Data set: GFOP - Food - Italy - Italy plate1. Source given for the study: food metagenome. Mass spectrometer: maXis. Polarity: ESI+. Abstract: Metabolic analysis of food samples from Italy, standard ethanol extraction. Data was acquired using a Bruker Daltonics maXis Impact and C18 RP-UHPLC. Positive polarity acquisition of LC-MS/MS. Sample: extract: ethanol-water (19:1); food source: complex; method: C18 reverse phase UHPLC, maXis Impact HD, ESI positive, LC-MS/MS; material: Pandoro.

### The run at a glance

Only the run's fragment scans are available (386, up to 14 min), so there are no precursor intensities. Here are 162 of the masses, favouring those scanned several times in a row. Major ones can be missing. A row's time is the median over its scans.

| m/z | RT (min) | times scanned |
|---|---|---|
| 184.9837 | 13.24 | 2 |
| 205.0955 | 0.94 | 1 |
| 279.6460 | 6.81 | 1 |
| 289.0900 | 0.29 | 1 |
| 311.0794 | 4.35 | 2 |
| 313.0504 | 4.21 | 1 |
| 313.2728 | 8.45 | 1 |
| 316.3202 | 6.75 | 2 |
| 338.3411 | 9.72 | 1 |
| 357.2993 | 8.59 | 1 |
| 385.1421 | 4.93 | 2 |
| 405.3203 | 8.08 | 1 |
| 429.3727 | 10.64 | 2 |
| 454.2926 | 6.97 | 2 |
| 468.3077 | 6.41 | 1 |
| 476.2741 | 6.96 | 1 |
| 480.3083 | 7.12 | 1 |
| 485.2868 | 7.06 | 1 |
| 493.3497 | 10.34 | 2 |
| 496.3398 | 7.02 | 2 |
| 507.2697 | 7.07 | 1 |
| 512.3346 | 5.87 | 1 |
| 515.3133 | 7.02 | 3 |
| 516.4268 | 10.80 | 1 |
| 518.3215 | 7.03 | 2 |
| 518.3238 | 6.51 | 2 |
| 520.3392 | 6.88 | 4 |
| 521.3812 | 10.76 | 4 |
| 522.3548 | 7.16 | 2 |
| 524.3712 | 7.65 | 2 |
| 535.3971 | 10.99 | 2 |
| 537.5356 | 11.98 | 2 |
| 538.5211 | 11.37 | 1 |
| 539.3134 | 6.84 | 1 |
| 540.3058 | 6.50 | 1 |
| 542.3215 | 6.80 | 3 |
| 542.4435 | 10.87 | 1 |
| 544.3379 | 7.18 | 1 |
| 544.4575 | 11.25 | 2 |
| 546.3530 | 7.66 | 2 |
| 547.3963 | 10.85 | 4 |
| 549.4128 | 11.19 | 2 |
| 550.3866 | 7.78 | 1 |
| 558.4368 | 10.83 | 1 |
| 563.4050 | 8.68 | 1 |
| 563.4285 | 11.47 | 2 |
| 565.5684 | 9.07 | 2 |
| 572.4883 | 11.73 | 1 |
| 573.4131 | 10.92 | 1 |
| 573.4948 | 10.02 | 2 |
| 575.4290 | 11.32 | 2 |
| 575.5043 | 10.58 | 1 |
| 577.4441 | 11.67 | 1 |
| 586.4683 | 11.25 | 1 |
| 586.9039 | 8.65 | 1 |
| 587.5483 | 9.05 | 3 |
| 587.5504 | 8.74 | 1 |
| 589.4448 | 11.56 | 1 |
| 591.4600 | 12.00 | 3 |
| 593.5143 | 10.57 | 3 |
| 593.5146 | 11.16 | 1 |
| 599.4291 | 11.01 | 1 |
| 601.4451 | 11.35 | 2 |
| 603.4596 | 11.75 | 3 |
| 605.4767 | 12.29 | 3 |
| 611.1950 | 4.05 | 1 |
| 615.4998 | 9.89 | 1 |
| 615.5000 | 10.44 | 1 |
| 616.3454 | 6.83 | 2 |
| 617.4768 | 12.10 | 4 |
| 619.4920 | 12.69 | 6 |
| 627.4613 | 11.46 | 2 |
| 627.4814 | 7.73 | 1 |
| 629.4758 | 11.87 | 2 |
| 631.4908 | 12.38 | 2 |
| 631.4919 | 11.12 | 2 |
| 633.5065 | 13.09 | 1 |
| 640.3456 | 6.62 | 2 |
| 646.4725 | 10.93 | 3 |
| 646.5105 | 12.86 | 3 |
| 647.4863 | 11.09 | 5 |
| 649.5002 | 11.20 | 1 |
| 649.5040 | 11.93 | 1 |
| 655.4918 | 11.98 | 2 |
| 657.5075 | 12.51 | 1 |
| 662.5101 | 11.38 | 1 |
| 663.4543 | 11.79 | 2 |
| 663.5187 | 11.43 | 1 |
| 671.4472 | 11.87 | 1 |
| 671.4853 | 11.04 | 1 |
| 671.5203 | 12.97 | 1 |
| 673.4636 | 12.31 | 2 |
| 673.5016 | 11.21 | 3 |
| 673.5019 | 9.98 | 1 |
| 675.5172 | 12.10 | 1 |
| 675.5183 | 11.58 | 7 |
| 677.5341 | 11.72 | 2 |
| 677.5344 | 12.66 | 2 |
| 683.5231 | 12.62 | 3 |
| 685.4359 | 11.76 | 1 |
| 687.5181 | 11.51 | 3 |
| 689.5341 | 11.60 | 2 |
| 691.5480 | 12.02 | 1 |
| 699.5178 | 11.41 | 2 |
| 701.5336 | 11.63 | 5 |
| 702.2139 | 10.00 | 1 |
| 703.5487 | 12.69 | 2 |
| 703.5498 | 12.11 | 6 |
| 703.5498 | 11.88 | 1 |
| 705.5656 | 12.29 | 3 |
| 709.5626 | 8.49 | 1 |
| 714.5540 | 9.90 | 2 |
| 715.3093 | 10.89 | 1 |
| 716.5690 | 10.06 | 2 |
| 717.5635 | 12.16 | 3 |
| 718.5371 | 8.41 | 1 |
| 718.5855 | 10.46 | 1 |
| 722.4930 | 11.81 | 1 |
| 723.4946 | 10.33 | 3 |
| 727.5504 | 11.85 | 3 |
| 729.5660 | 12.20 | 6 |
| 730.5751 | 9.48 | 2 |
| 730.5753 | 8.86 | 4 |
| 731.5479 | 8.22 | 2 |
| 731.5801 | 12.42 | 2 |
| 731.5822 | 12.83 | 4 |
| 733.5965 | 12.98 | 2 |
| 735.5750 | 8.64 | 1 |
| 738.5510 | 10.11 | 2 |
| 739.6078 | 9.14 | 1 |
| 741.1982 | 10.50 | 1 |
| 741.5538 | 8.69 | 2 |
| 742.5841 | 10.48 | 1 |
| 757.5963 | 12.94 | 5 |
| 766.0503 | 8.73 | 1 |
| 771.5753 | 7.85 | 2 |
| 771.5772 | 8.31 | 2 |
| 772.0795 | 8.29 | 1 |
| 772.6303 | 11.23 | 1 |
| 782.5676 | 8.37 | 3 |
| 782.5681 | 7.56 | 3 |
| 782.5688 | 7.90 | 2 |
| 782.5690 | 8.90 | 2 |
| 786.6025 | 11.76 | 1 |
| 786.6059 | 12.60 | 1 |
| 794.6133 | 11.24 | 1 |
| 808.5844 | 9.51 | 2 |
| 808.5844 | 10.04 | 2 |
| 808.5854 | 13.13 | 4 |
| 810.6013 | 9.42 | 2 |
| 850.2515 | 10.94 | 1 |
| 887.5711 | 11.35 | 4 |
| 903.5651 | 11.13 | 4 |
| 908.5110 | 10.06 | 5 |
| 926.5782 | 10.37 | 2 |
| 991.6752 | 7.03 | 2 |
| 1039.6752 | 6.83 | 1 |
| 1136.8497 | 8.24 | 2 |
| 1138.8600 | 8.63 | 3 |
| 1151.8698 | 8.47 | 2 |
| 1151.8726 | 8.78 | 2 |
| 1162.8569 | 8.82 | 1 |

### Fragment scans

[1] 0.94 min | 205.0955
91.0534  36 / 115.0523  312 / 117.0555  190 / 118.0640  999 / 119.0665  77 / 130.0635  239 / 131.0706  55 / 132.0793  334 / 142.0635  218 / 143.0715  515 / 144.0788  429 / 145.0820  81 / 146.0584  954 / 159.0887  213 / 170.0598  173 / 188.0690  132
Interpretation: C11H12N2O2, seen as [M+H]+. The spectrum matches Tryptophan, NC(Cc1c[nH]c2ccccc12)C(=O)O (MSI level 2).
Fragment ions: 91.0534 C7H7+; 115.0523 C9H7+; 117.0555 C8H7N+•; 118.0640 C8H8N+; 130.0635 C9H8N+ indolylmethyl (quinolinium); 132.0793 C9H10N+; 142.0635 C10H8N+; 143.0715 C10H9N+•; 144.0788 C10H10N+; 146.0584 C9H8NO+; 188.0690 C11H10NO2+

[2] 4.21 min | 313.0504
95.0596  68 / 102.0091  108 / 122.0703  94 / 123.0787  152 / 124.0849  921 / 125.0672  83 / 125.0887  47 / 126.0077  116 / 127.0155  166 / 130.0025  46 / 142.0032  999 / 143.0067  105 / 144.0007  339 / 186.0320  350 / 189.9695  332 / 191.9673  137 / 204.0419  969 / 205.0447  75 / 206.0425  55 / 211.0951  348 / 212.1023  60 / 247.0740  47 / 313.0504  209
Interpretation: Tentatively Cc1cc(C)nc(NS(=O)(=O)c2ccc(N)c(Cl)c2)n1 (C12H13ClN4O2S, [M+H]+).
Fragment ions: 95.0596 C5H7N2+; 102.0091 C4H5ClN+; 122.0703 C6H8N3+; 123.0787 C8H11O+; 124.0849 C6H10N3+; 186.0320 C6H8N3O2S+; 204.0419 C11H9ClN2+•; 211.0951 C12H11N4+; 313.0504 precursor
Chance of each structure for C12H13ClN4O2S [M+H]+: Cc1cc(C)nc(NS(=O)(=O)c2ccc(N)c(Cl)c2)n1: 0.65; Cc1cc(C)nc(NS(=O)(=O)c2ccc(N)cc2Cl)n1: 0.05; none of these: 0.30

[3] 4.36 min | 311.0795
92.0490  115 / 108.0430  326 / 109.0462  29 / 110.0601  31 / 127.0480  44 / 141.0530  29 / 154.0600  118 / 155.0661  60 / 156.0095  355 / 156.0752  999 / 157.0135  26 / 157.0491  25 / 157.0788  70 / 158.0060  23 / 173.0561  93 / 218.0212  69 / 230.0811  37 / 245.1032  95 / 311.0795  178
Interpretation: [M+H]+ of C12H14N4O4S, probably Sulfadimethoxine, COc1cc(NS(=O)(=O)c2ccc(N)cc2)nc(OC)n1.
Fragment ions: 92.0490 C6H6N+; 108.0430 C6H6NO+; 127.0480 C5H7N2O2+; 154.0600 C6H8N3O2+; 156.0095 C6H6NO2S+; 156.0752 C6H10N3O2+; 218.0212 C6H8N3O4S+; 311.0795 precursor
Chance of each structure for C12H14N4O4S [M+H]+: Sulfadimethoxine, COc1cc(NS(=O)(=O)c2ccc(N)cc2)nc(OC)n1: 0.79; sulphamoprine, COc1cc(OC)nc(NS(=O)(=O)c2ccc(N)cc2)n1: 0.09; Sulfadoxine, COc1ncnc(NS(=O)(=O)c2ccc(N)cc2)c1OC: 0.05; none of these: 0.07

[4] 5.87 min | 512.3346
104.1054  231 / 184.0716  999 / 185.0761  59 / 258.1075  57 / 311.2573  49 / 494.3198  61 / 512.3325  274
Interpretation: A weak lead: LPC 16:0;O, C24H50NO8P, [M+H]+.
Fragment ions: 104.1054 C5H14NO+; 184.0716 C5H15NO4P+; 258.1075 C8H21NO6P+; 494.3198 C24H49NO7P+; 512.3325 precursor

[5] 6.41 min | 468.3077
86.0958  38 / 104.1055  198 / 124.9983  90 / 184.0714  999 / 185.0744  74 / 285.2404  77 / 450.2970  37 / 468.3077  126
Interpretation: Level 3: LPC 14:0 | C22H46NO7P | [M+H]+.
Fragment ions: 104.1055 C5H14NO+; 124.9983 C2H6O4P+; 184.0714 C5H15NO4P+; 285.2404 C17H33O3+; 468.3077 precursor

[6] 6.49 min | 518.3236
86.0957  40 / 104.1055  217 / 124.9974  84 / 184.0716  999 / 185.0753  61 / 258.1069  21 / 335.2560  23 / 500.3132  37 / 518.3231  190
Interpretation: lysophosphatidylcholine; LPC 18:3; C26H48NO7P; [M+H]+.
Fragment ions: 104.1055 C5H14NO+; 184.0716 C5H15NO4P+; 518.3231 precursor

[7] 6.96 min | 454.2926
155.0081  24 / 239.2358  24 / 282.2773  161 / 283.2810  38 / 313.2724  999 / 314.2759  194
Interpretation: [M+H]+ of LPE 16:0, C21H44NO7P (rule-based lipid annotation).
Fragment ions: 282.2773 C18H36NO+; 313.2724 C19H37O3+

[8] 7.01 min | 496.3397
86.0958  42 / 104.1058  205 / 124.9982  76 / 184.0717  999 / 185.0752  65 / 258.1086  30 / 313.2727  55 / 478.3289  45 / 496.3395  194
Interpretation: LPC 16:0, C24H50NO7P, [M+H]+; lysophosphatidylcholine by its class-specific fragments.
Fragment ions: 86.0958 C5H12N+; 104.1058 C5H14NO+; 124.9982 C2H6O4P+; 184.0717 C5H15NO4P+; 313.2727 C19H37O3+; 496.3395 precursor

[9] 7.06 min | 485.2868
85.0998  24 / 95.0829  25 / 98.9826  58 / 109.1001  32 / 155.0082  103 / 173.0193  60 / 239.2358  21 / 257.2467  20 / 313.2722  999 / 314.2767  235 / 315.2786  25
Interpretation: LPG 16:0, C22H45O9P, [M+H]+ (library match).
Fragment ions: 109.1001 C8H13+; 155.0082 C3H8O5P+; 173.0193 C3H10O6P+; 239.2358 C16H31O+; 257.2467 C16H33O2+; 313.2722 C19H37O3+

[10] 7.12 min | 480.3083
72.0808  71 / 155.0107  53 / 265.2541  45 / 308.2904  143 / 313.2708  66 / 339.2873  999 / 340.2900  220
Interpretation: Lipid: LPE 18:1 (C23H46NO7P, [M+H]+).
Fragment ions: 72.0808 C4H10N+; 308.2904 C20H38NO+; 313.2708 C19H37O3+; 339.2873 C21H39O3+

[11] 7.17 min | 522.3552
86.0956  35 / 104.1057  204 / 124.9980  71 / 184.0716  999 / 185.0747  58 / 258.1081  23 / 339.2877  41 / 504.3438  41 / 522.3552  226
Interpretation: Level 3: LPC 18:1 | C26H52NO7P | [M+H]+.
Fragment ions: 104.1057 C5H14NO+; 124.9980 C2H6O4P+; 184.0716 C5H15NO4P+; 339.2877 C21H39O3+; 504.3438 C26H51NO6P+; 522.3552 precursor

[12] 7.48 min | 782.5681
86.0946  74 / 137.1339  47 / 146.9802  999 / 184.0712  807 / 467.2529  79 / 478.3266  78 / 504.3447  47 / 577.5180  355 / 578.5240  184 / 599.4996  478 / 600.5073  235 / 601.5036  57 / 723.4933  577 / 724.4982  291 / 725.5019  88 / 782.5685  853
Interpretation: PC 34:1, C42H82NO8P, [M+Na]+ (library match).
Fragment ions: 86.0946 C5H12N+; 146.9802 C2H5NaO4P+; 782.5685 precursor

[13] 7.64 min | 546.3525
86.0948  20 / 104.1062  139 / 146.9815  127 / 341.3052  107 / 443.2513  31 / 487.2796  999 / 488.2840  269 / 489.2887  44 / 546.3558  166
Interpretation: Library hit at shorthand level: LPC 18:0 | C26H54NO7P | [M+Na]+.
Fragment ions: 86.0948 C5H12N+; 104.1062 C5H14NO+; 146.9815 C2H5NaO4P+; 341.3052 C24H39N+•

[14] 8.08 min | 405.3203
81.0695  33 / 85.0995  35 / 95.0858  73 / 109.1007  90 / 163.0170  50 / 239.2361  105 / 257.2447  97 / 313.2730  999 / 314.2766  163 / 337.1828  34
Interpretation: [M+H]+ of C22H44O6; a weak lead is [3-(2,3-dihydroxypropoxy)-2-hydroxypropyl] hexadecanoate, CCCCCCCCCCCCCCCC(=O)OCC(O)COCC(O)CO or something close to it.
Fragment ions: 109.1007 C8H13+; 239.2361 C16H31O+; 257.2447 C16H33O2+; 313.2730 C19H37O3+
Chance of each structure for C22H44O6 [M+H]+: [3-(2,3-dihydroxypropoxy)-2-hydroxypropyl] hexadecanoate, CCCCCCCCCCCCCCCC(=O)OCC(O)COCC(O)CO: 0.29; CCCCCCCCCCCCCCCC(=O)OC(CO)COCC(O)CO (in silico): 0.03; none of these: 0.68

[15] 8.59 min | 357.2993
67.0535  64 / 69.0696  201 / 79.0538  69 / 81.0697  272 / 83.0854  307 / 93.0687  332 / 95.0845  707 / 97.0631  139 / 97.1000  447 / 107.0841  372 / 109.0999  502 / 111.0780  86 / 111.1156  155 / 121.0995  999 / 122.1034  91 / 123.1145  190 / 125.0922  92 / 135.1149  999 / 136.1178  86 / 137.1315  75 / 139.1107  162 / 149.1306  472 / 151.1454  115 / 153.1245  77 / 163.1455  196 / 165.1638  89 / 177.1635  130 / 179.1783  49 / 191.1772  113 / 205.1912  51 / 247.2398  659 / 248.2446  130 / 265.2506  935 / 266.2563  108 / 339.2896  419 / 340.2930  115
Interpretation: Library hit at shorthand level: MG 18:1 | C21H40O4 | [M+H]+.
Fragment ions: 81.0697 C6H9+; 83.0854 C6H11+; 93.0687 C7H9+; 95.0845 C7H11+; 97.0631 C6H9O+; 97.1000 C7H13+; 107.0841 C8H11+; 109.0999 C8H13+; 111.1156 C8H15+; 121.0995 C9H13+; 135.1149 C10H15+; 137.1315 C10H17+; 139.1107 C9H15O+; 149.1306 C11H17+; 163.1455 C12H19+; 191.1772 C14H23+; 247.2398 C18H31+; 265.2506 C18H33O+

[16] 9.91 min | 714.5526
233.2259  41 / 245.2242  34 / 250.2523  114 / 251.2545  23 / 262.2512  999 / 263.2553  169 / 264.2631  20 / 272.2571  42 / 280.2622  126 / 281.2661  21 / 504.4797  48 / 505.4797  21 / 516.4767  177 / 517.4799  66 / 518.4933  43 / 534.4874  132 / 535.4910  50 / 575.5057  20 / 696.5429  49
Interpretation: A weak lead: HexCer 34:2;O3, C40H75NO9, [M+H]+.
Fragment ions: 233.2259 C17H29+; 250.2523 C17H32N+; 262.2512 C18H32N+; 272.2571 C16H34NO2+; 280.2622 C18H34NO+

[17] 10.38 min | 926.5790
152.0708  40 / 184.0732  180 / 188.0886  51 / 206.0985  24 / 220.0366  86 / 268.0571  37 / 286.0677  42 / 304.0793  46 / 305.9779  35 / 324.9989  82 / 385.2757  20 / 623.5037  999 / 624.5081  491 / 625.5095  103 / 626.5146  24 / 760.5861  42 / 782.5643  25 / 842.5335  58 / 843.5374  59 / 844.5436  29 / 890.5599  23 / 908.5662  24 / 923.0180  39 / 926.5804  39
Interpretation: [M+H]+ of C49H84NO13P; a weak lead is CCC=CCC=CCC=CCC=CCC=CCC=CCCC(=O)OC(COC(=O)CCCCCCCCCCCCCCC)COP(=O)(O)OCCNCC1(O)OCC(O)C(O)C1O or something close to it.
Fragment ions: 304.0793 C15H14NO6+; 623.5037 C34H71O9+

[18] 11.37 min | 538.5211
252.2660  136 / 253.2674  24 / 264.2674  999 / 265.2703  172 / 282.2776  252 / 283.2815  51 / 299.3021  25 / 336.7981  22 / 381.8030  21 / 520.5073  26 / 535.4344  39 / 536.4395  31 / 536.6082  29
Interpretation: The fragments point to ceramide: Cer 18:1;O2/16:0, C34H67NO3, [M+H]+. Double-bond positions are not determined.
Fragment ions: 252.2660 C17H34N+; 264.2674 C18H34N+; 282.2776 C18H36NO+

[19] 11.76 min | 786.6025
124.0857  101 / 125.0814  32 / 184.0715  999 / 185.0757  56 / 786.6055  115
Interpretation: PC 36:2, C44H84NO8P, [M+H]+; phosphatidylcholine by its class-specific fragments.
Fragment ions: 184.0715 C5H15NO4P+

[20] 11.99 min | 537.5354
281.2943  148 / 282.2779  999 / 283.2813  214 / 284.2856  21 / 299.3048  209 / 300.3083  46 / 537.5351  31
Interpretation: [M+H]+ of C34H68N2O2; a weak lead is N-[2-(hexadecanoylamino)ethyl]hexadecanamide, CCCCCCCCCCCCCCCC(=O)NCCNC(=O)CCCCCCCCCCCCCCC or something close to it.
Fragment ions: 281.2943 C18H37N2+; 282.2779 C18H36NO+; 299.3048 C18H39N2O+; 537.5351 precursor

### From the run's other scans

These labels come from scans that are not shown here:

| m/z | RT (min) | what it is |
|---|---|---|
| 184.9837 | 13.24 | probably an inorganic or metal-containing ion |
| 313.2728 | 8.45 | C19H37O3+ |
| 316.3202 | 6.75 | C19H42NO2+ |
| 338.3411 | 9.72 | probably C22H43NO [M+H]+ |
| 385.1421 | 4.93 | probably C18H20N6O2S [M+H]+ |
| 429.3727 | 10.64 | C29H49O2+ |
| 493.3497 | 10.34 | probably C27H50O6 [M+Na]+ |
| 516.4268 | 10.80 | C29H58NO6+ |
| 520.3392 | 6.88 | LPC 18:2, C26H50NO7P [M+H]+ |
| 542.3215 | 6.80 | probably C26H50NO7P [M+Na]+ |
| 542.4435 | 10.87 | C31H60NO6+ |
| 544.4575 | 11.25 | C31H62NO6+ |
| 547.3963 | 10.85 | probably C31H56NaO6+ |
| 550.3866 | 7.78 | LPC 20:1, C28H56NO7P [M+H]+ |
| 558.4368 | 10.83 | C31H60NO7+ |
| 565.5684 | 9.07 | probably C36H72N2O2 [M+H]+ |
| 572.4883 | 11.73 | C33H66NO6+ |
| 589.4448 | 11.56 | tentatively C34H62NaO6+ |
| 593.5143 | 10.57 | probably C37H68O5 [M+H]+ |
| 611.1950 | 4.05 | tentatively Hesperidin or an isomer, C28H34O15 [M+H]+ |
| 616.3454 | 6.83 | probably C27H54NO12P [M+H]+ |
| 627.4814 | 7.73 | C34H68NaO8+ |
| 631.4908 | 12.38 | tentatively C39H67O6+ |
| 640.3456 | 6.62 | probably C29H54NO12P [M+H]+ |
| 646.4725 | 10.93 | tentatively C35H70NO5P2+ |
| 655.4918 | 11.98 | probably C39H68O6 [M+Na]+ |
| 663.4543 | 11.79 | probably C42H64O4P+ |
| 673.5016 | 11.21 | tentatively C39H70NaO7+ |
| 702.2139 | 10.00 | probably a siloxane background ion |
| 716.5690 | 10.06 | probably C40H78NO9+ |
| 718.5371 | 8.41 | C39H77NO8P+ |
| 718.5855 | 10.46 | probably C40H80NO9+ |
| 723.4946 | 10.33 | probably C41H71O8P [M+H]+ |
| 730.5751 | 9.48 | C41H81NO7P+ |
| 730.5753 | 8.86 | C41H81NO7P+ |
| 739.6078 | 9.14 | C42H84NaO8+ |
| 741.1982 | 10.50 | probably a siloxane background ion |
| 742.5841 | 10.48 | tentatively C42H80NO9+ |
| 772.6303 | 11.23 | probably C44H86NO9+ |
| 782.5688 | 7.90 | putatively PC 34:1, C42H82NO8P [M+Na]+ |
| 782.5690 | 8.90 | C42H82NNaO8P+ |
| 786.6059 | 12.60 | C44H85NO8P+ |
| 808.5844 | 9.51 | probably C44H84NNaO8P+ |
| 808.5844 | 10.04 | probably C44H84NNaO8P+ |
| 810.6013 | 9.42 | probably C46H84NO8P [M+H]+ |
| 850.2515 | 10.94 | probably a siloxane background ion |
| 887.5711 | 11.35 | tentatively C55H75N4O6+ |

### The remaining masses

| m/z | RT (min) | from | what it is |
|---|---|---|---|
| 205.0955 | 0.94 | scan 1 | putatively Tryptophan, C11H12N2O2 [M+H]+ |
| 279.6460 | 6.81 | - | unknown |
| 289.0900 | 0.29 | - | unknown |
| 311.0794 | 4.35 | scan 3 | likely Sulfadimethoxine, C12H14N4O4S [M+H]+, often an added standard |
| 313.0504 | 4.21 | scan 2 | tentatively Cc1cc(C)nc(NS(=O)(=O)c2ccc(N)c(Cl)c2)n1, C12H13ClN4O2S [M+H]+, often an added standard |
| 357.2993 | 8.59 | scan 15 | putatively MG 18:1, C21H40O4 [M+H]+ |
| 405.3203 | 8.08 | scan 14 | tentatively [3-(2,3-dihydroxypropoxy)-2-hydroxypropyl] hexadecanoate or an isomer, C22H44O6 [M+H]+, usually a lab contaminant |
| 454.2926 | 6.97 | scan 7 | LPE 16:0, C21H44NO7P [M+H]+ |
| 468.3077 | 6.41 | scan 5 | LPC 14:0, C22H46NO7P [M+H]+ |
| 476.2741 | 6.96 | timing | probably [M+Na]+ of the molecule that gives 454.2926 (LPE 16:0) |
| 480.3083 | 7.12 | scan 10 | LPE 18:1, C23H46NO7P [M+H]+ |
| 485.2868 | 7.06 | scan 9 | putatively LPG 16:0, C22H45O9P [M+H]+ |
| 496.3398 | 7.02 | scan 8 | LPC 16:0, C24H50NO7P [M+H]+ |
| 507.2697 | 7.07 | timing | probably [M+Na]+ of the molecule that gives 485.2868 (putatively LPG 16:0) |
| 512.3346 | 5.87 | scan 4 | tentatively LPC 16:0;O, C24H50NO8P [M+H]+ |
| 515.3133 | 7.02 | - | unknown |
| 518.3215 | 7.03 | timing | probably [M+Na]+ of the molecule that gives 496.3398 (LPC 16:0) |
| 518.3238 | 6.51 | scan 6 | LPC 18:3, C26H48NO7P [M+H]+ |
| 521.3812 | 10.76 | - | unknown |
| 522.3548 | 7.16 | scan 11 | LPC 18:1, C26H52NO7P [M+H]+ |
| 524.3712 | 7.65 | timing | probably [M+H]+ of the molecule that gives 546.3530 (putatively LPC 18:0) |
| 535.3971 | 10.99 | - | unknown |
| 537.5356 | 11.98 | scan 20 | tentatively N-[2-(hexadecanoylamino)ethyl]hexadecanamide or an isomer, C34H68N2O2 [M+H]+, usually a lab contaminant |
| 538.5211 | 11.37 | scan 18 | Cer 18:1;O2/16:0, C34H67NO3 [M+H]+ |
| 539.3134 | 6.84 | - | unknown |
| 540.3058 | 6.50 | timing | probably [M+Na]+ of the molecule that gives 518.3238 (LPC 18:3) |
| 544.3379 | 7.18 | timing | probably [M+Na]+ of the molecule that gives 522.3548 (LPC 18:1) |
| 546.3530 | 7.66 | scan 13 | putatively LPC 18:0, C26H54NO7P [M+Na]+ |
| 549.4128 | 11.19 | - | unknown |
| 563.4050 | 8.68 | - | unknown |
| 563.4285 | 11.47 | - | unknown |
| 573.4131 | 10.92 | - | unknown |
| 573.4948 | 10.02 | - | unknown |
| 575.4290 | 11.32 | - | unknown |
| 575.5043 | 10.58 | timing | probably [M+H-H2O]+ of the molecule that gives 593.5143 (C37H68O5) |
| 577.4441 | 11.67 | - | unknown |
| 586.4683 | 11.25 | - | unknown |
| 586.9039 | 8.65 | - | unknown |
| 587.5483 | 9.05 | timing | probably [M+Na]+ of the molecule that gives 565.5684 (C36H72N2O2) |
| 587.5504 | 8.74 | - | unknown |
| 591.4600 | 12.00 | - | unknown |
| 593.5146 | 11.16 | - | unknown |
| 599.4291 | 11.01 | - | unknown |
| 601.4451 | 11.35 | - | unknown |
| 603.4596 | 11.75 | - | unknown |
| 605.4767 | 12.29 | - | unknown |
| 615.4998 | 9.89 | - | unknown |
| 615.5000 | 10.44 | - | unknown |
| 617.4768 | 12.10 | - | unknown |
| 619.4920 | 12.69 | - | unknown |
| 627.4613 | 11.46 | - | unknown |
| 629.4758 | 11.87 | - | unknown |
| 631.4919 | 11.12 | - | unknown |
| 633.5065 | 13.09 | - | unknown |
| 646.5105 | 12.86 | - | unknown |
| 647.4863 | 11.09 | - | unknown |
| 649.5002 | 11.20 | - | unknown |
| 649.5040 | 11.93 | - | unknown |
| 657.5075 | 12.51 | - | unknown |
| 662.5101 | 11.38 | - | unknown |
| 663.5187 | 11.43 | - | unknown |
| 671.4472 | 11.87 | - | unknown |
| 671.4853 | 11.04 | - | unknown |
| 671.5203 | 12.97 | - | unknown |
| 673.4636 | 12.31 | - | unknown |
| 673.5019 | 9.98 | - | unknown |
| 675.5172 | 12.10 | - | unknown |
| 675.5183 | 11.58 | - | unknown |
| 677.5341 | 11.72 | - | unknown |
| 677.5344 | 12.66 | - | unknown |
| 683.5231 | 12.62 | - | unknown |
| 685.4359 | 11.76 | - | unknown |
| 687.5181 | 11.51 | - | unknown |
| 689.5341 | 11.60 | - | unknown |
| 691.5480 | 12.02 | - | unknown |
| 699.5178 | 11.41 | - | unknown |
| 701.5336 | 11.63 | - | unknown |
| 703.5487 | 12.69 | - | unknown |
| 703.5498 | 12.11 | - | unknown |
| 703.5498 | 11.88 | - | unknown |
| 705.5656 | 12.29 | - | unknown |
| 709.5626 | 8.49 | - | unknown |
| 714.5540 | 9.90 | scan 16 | tentatively HexCer 34:2;O3, C40H75NO9 [M+H]+ |
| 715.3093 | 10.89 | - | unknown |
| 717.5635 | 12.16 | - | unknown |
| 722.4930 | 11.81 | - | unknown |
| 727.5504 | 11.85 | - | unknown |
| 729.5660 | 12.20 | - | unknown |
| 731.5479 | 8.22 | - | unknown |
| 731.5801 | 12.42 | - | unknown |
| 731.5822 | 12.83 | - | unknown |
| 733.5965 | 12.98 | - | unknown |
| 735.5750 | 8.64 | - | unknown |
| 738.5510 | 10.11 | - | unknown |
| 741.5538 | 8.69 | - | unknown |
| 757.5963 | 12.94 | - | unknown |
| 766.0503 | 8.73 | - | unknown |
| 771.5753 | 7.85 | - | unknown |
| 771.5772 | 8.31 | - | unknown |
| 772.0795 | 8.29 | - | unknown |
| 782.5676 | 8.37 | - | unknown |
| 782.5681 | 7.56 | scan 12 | putatively PC 34:1, C42H82NO8P [M+Na]+ |
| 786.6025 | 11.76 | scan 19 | PC 36:2, C44H84NO8P [M+H]+ |
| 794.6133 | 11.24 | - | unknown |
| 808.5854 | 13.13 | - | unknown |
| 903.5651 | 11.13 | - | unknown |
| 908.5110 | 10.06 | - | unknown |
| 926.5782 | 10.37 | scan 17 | tentatively CCC=CCC=CCC=CCC=CCC=CCC=CCCC(=O)OC(COC(=O)CCCCCCCCCCCCCCC)COP(=O)(O)OCCNCC1(O)OCC(O)C(O)C1O or an isomer, C49H84NO13P [M+H]+ |
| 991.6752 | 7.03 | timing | probably [2M+H]+ of the molecule that gives 496.3398 (LPC 16:0) |
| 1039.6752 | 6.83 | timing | probably [2M+H]+ of the molecule that gives 520.3392 (LPC 18:2) |
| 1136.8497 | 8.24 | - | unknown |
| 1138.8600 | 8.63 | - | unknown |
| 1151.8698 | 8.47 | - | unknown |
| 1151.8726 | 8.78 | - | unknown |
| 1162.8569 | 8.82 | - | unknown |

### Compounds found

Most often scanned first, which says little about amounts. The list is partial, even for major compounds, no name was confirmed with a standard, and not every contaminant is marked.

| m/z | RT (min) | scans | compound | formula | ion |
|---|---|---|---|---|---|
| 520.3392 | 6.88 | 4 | LPC 18:2 | C26H50NO7P | [M+H]+ |
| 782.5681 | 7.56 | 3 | putatively PC 34:1 | C42H82NO8P | [M+Na]+ |
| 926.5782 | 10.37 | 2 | tentatively CCC=CCC=CCC=CCC=CCC=CCC=CCCC(=O)OC(COC(=O)CCCCCCCCCCCCCCC)COP(=O)(O)OCCNCC1(O)OCC(O)C(O)C1O or an isomer | C49H84NO13P | [M+H]+ |
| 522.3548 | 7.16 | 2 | LPC 18:1 | C26H52NO7P | [M+H]+ |
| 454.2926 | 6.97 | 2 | LPE 16:0 | C21H44NO7P | [M+H]+ |
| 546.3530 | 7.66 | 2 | putatively LPC 18:0 | C26H54NO7P | [M+Na]+ |
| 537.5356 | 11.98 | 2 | tentatively N-[2-(hexadecanoylamino)ethyl]hexadecanamide or an isomer, usually a lab contaminant | C34H68N2O2 | [M+H]+ |
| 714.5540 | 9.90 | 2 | tentatively HexCer 34:2;O3 | C40H75NO9 | [M+H]+ |
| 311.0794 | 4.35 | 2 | likely Sulfadimethoxine, often an added standard | C12H14N4O4S | [M+H]+ |
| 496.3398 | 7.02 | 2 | LPC 16:0 | C24H50NO7P | [M+H]+ |
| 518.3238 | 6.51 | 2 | LPC 18:3 | C26H48NO7P | [M+H]+ |
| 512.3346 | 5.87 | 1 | tentatively LPC 16:0;O | C24H50NO8P | [M+H]+ |
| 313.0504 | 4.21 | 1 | tentatively Cc1cc(C)nc(NS(=O)(=O)c2ccc(N)c(Cl)c2)n1, often an added standard | C12H13ClN4O2S | [M+H]+ |
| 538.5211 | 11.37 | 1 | Cer 18:1;O2/16:0 | C34H67NO3 | [M+H]+ |
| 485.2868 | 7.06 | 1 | putatively LPG 16:0 | C22H45O9P | [M+H]+ |
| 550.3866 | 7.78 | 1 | LPC 20:1 | C28H56NO7P | [M+H]+ |
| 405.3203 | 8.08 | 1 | tentatively [3-(2,3-dihydroxypropoxy)-2-hydroxypropyl] hexadecanoate or an isomer, usually a lab contaminant | C22H44O6 | [M+H]+ |
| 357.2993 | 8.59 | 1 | putatively MG 18:1 | C21H40O4 | [M+H]+ |
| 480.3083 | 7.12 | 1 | LPE 18:1 | C23H46NO7P | [M+H]+ |
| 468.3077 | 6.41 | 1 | LPC 14:0 | C22H46NO7P | [M+H]+ |
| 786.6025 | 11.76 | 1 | PC 36:2 | C44H84NO8P | [M+H]+ |
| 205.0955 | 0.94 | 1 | putatively Tryptophan | C11H12N2O2 | [M+H]+ |
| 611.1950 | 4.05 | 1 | tentatively Hesperidin or an isomer | C28H34O15 | [M+H]+ |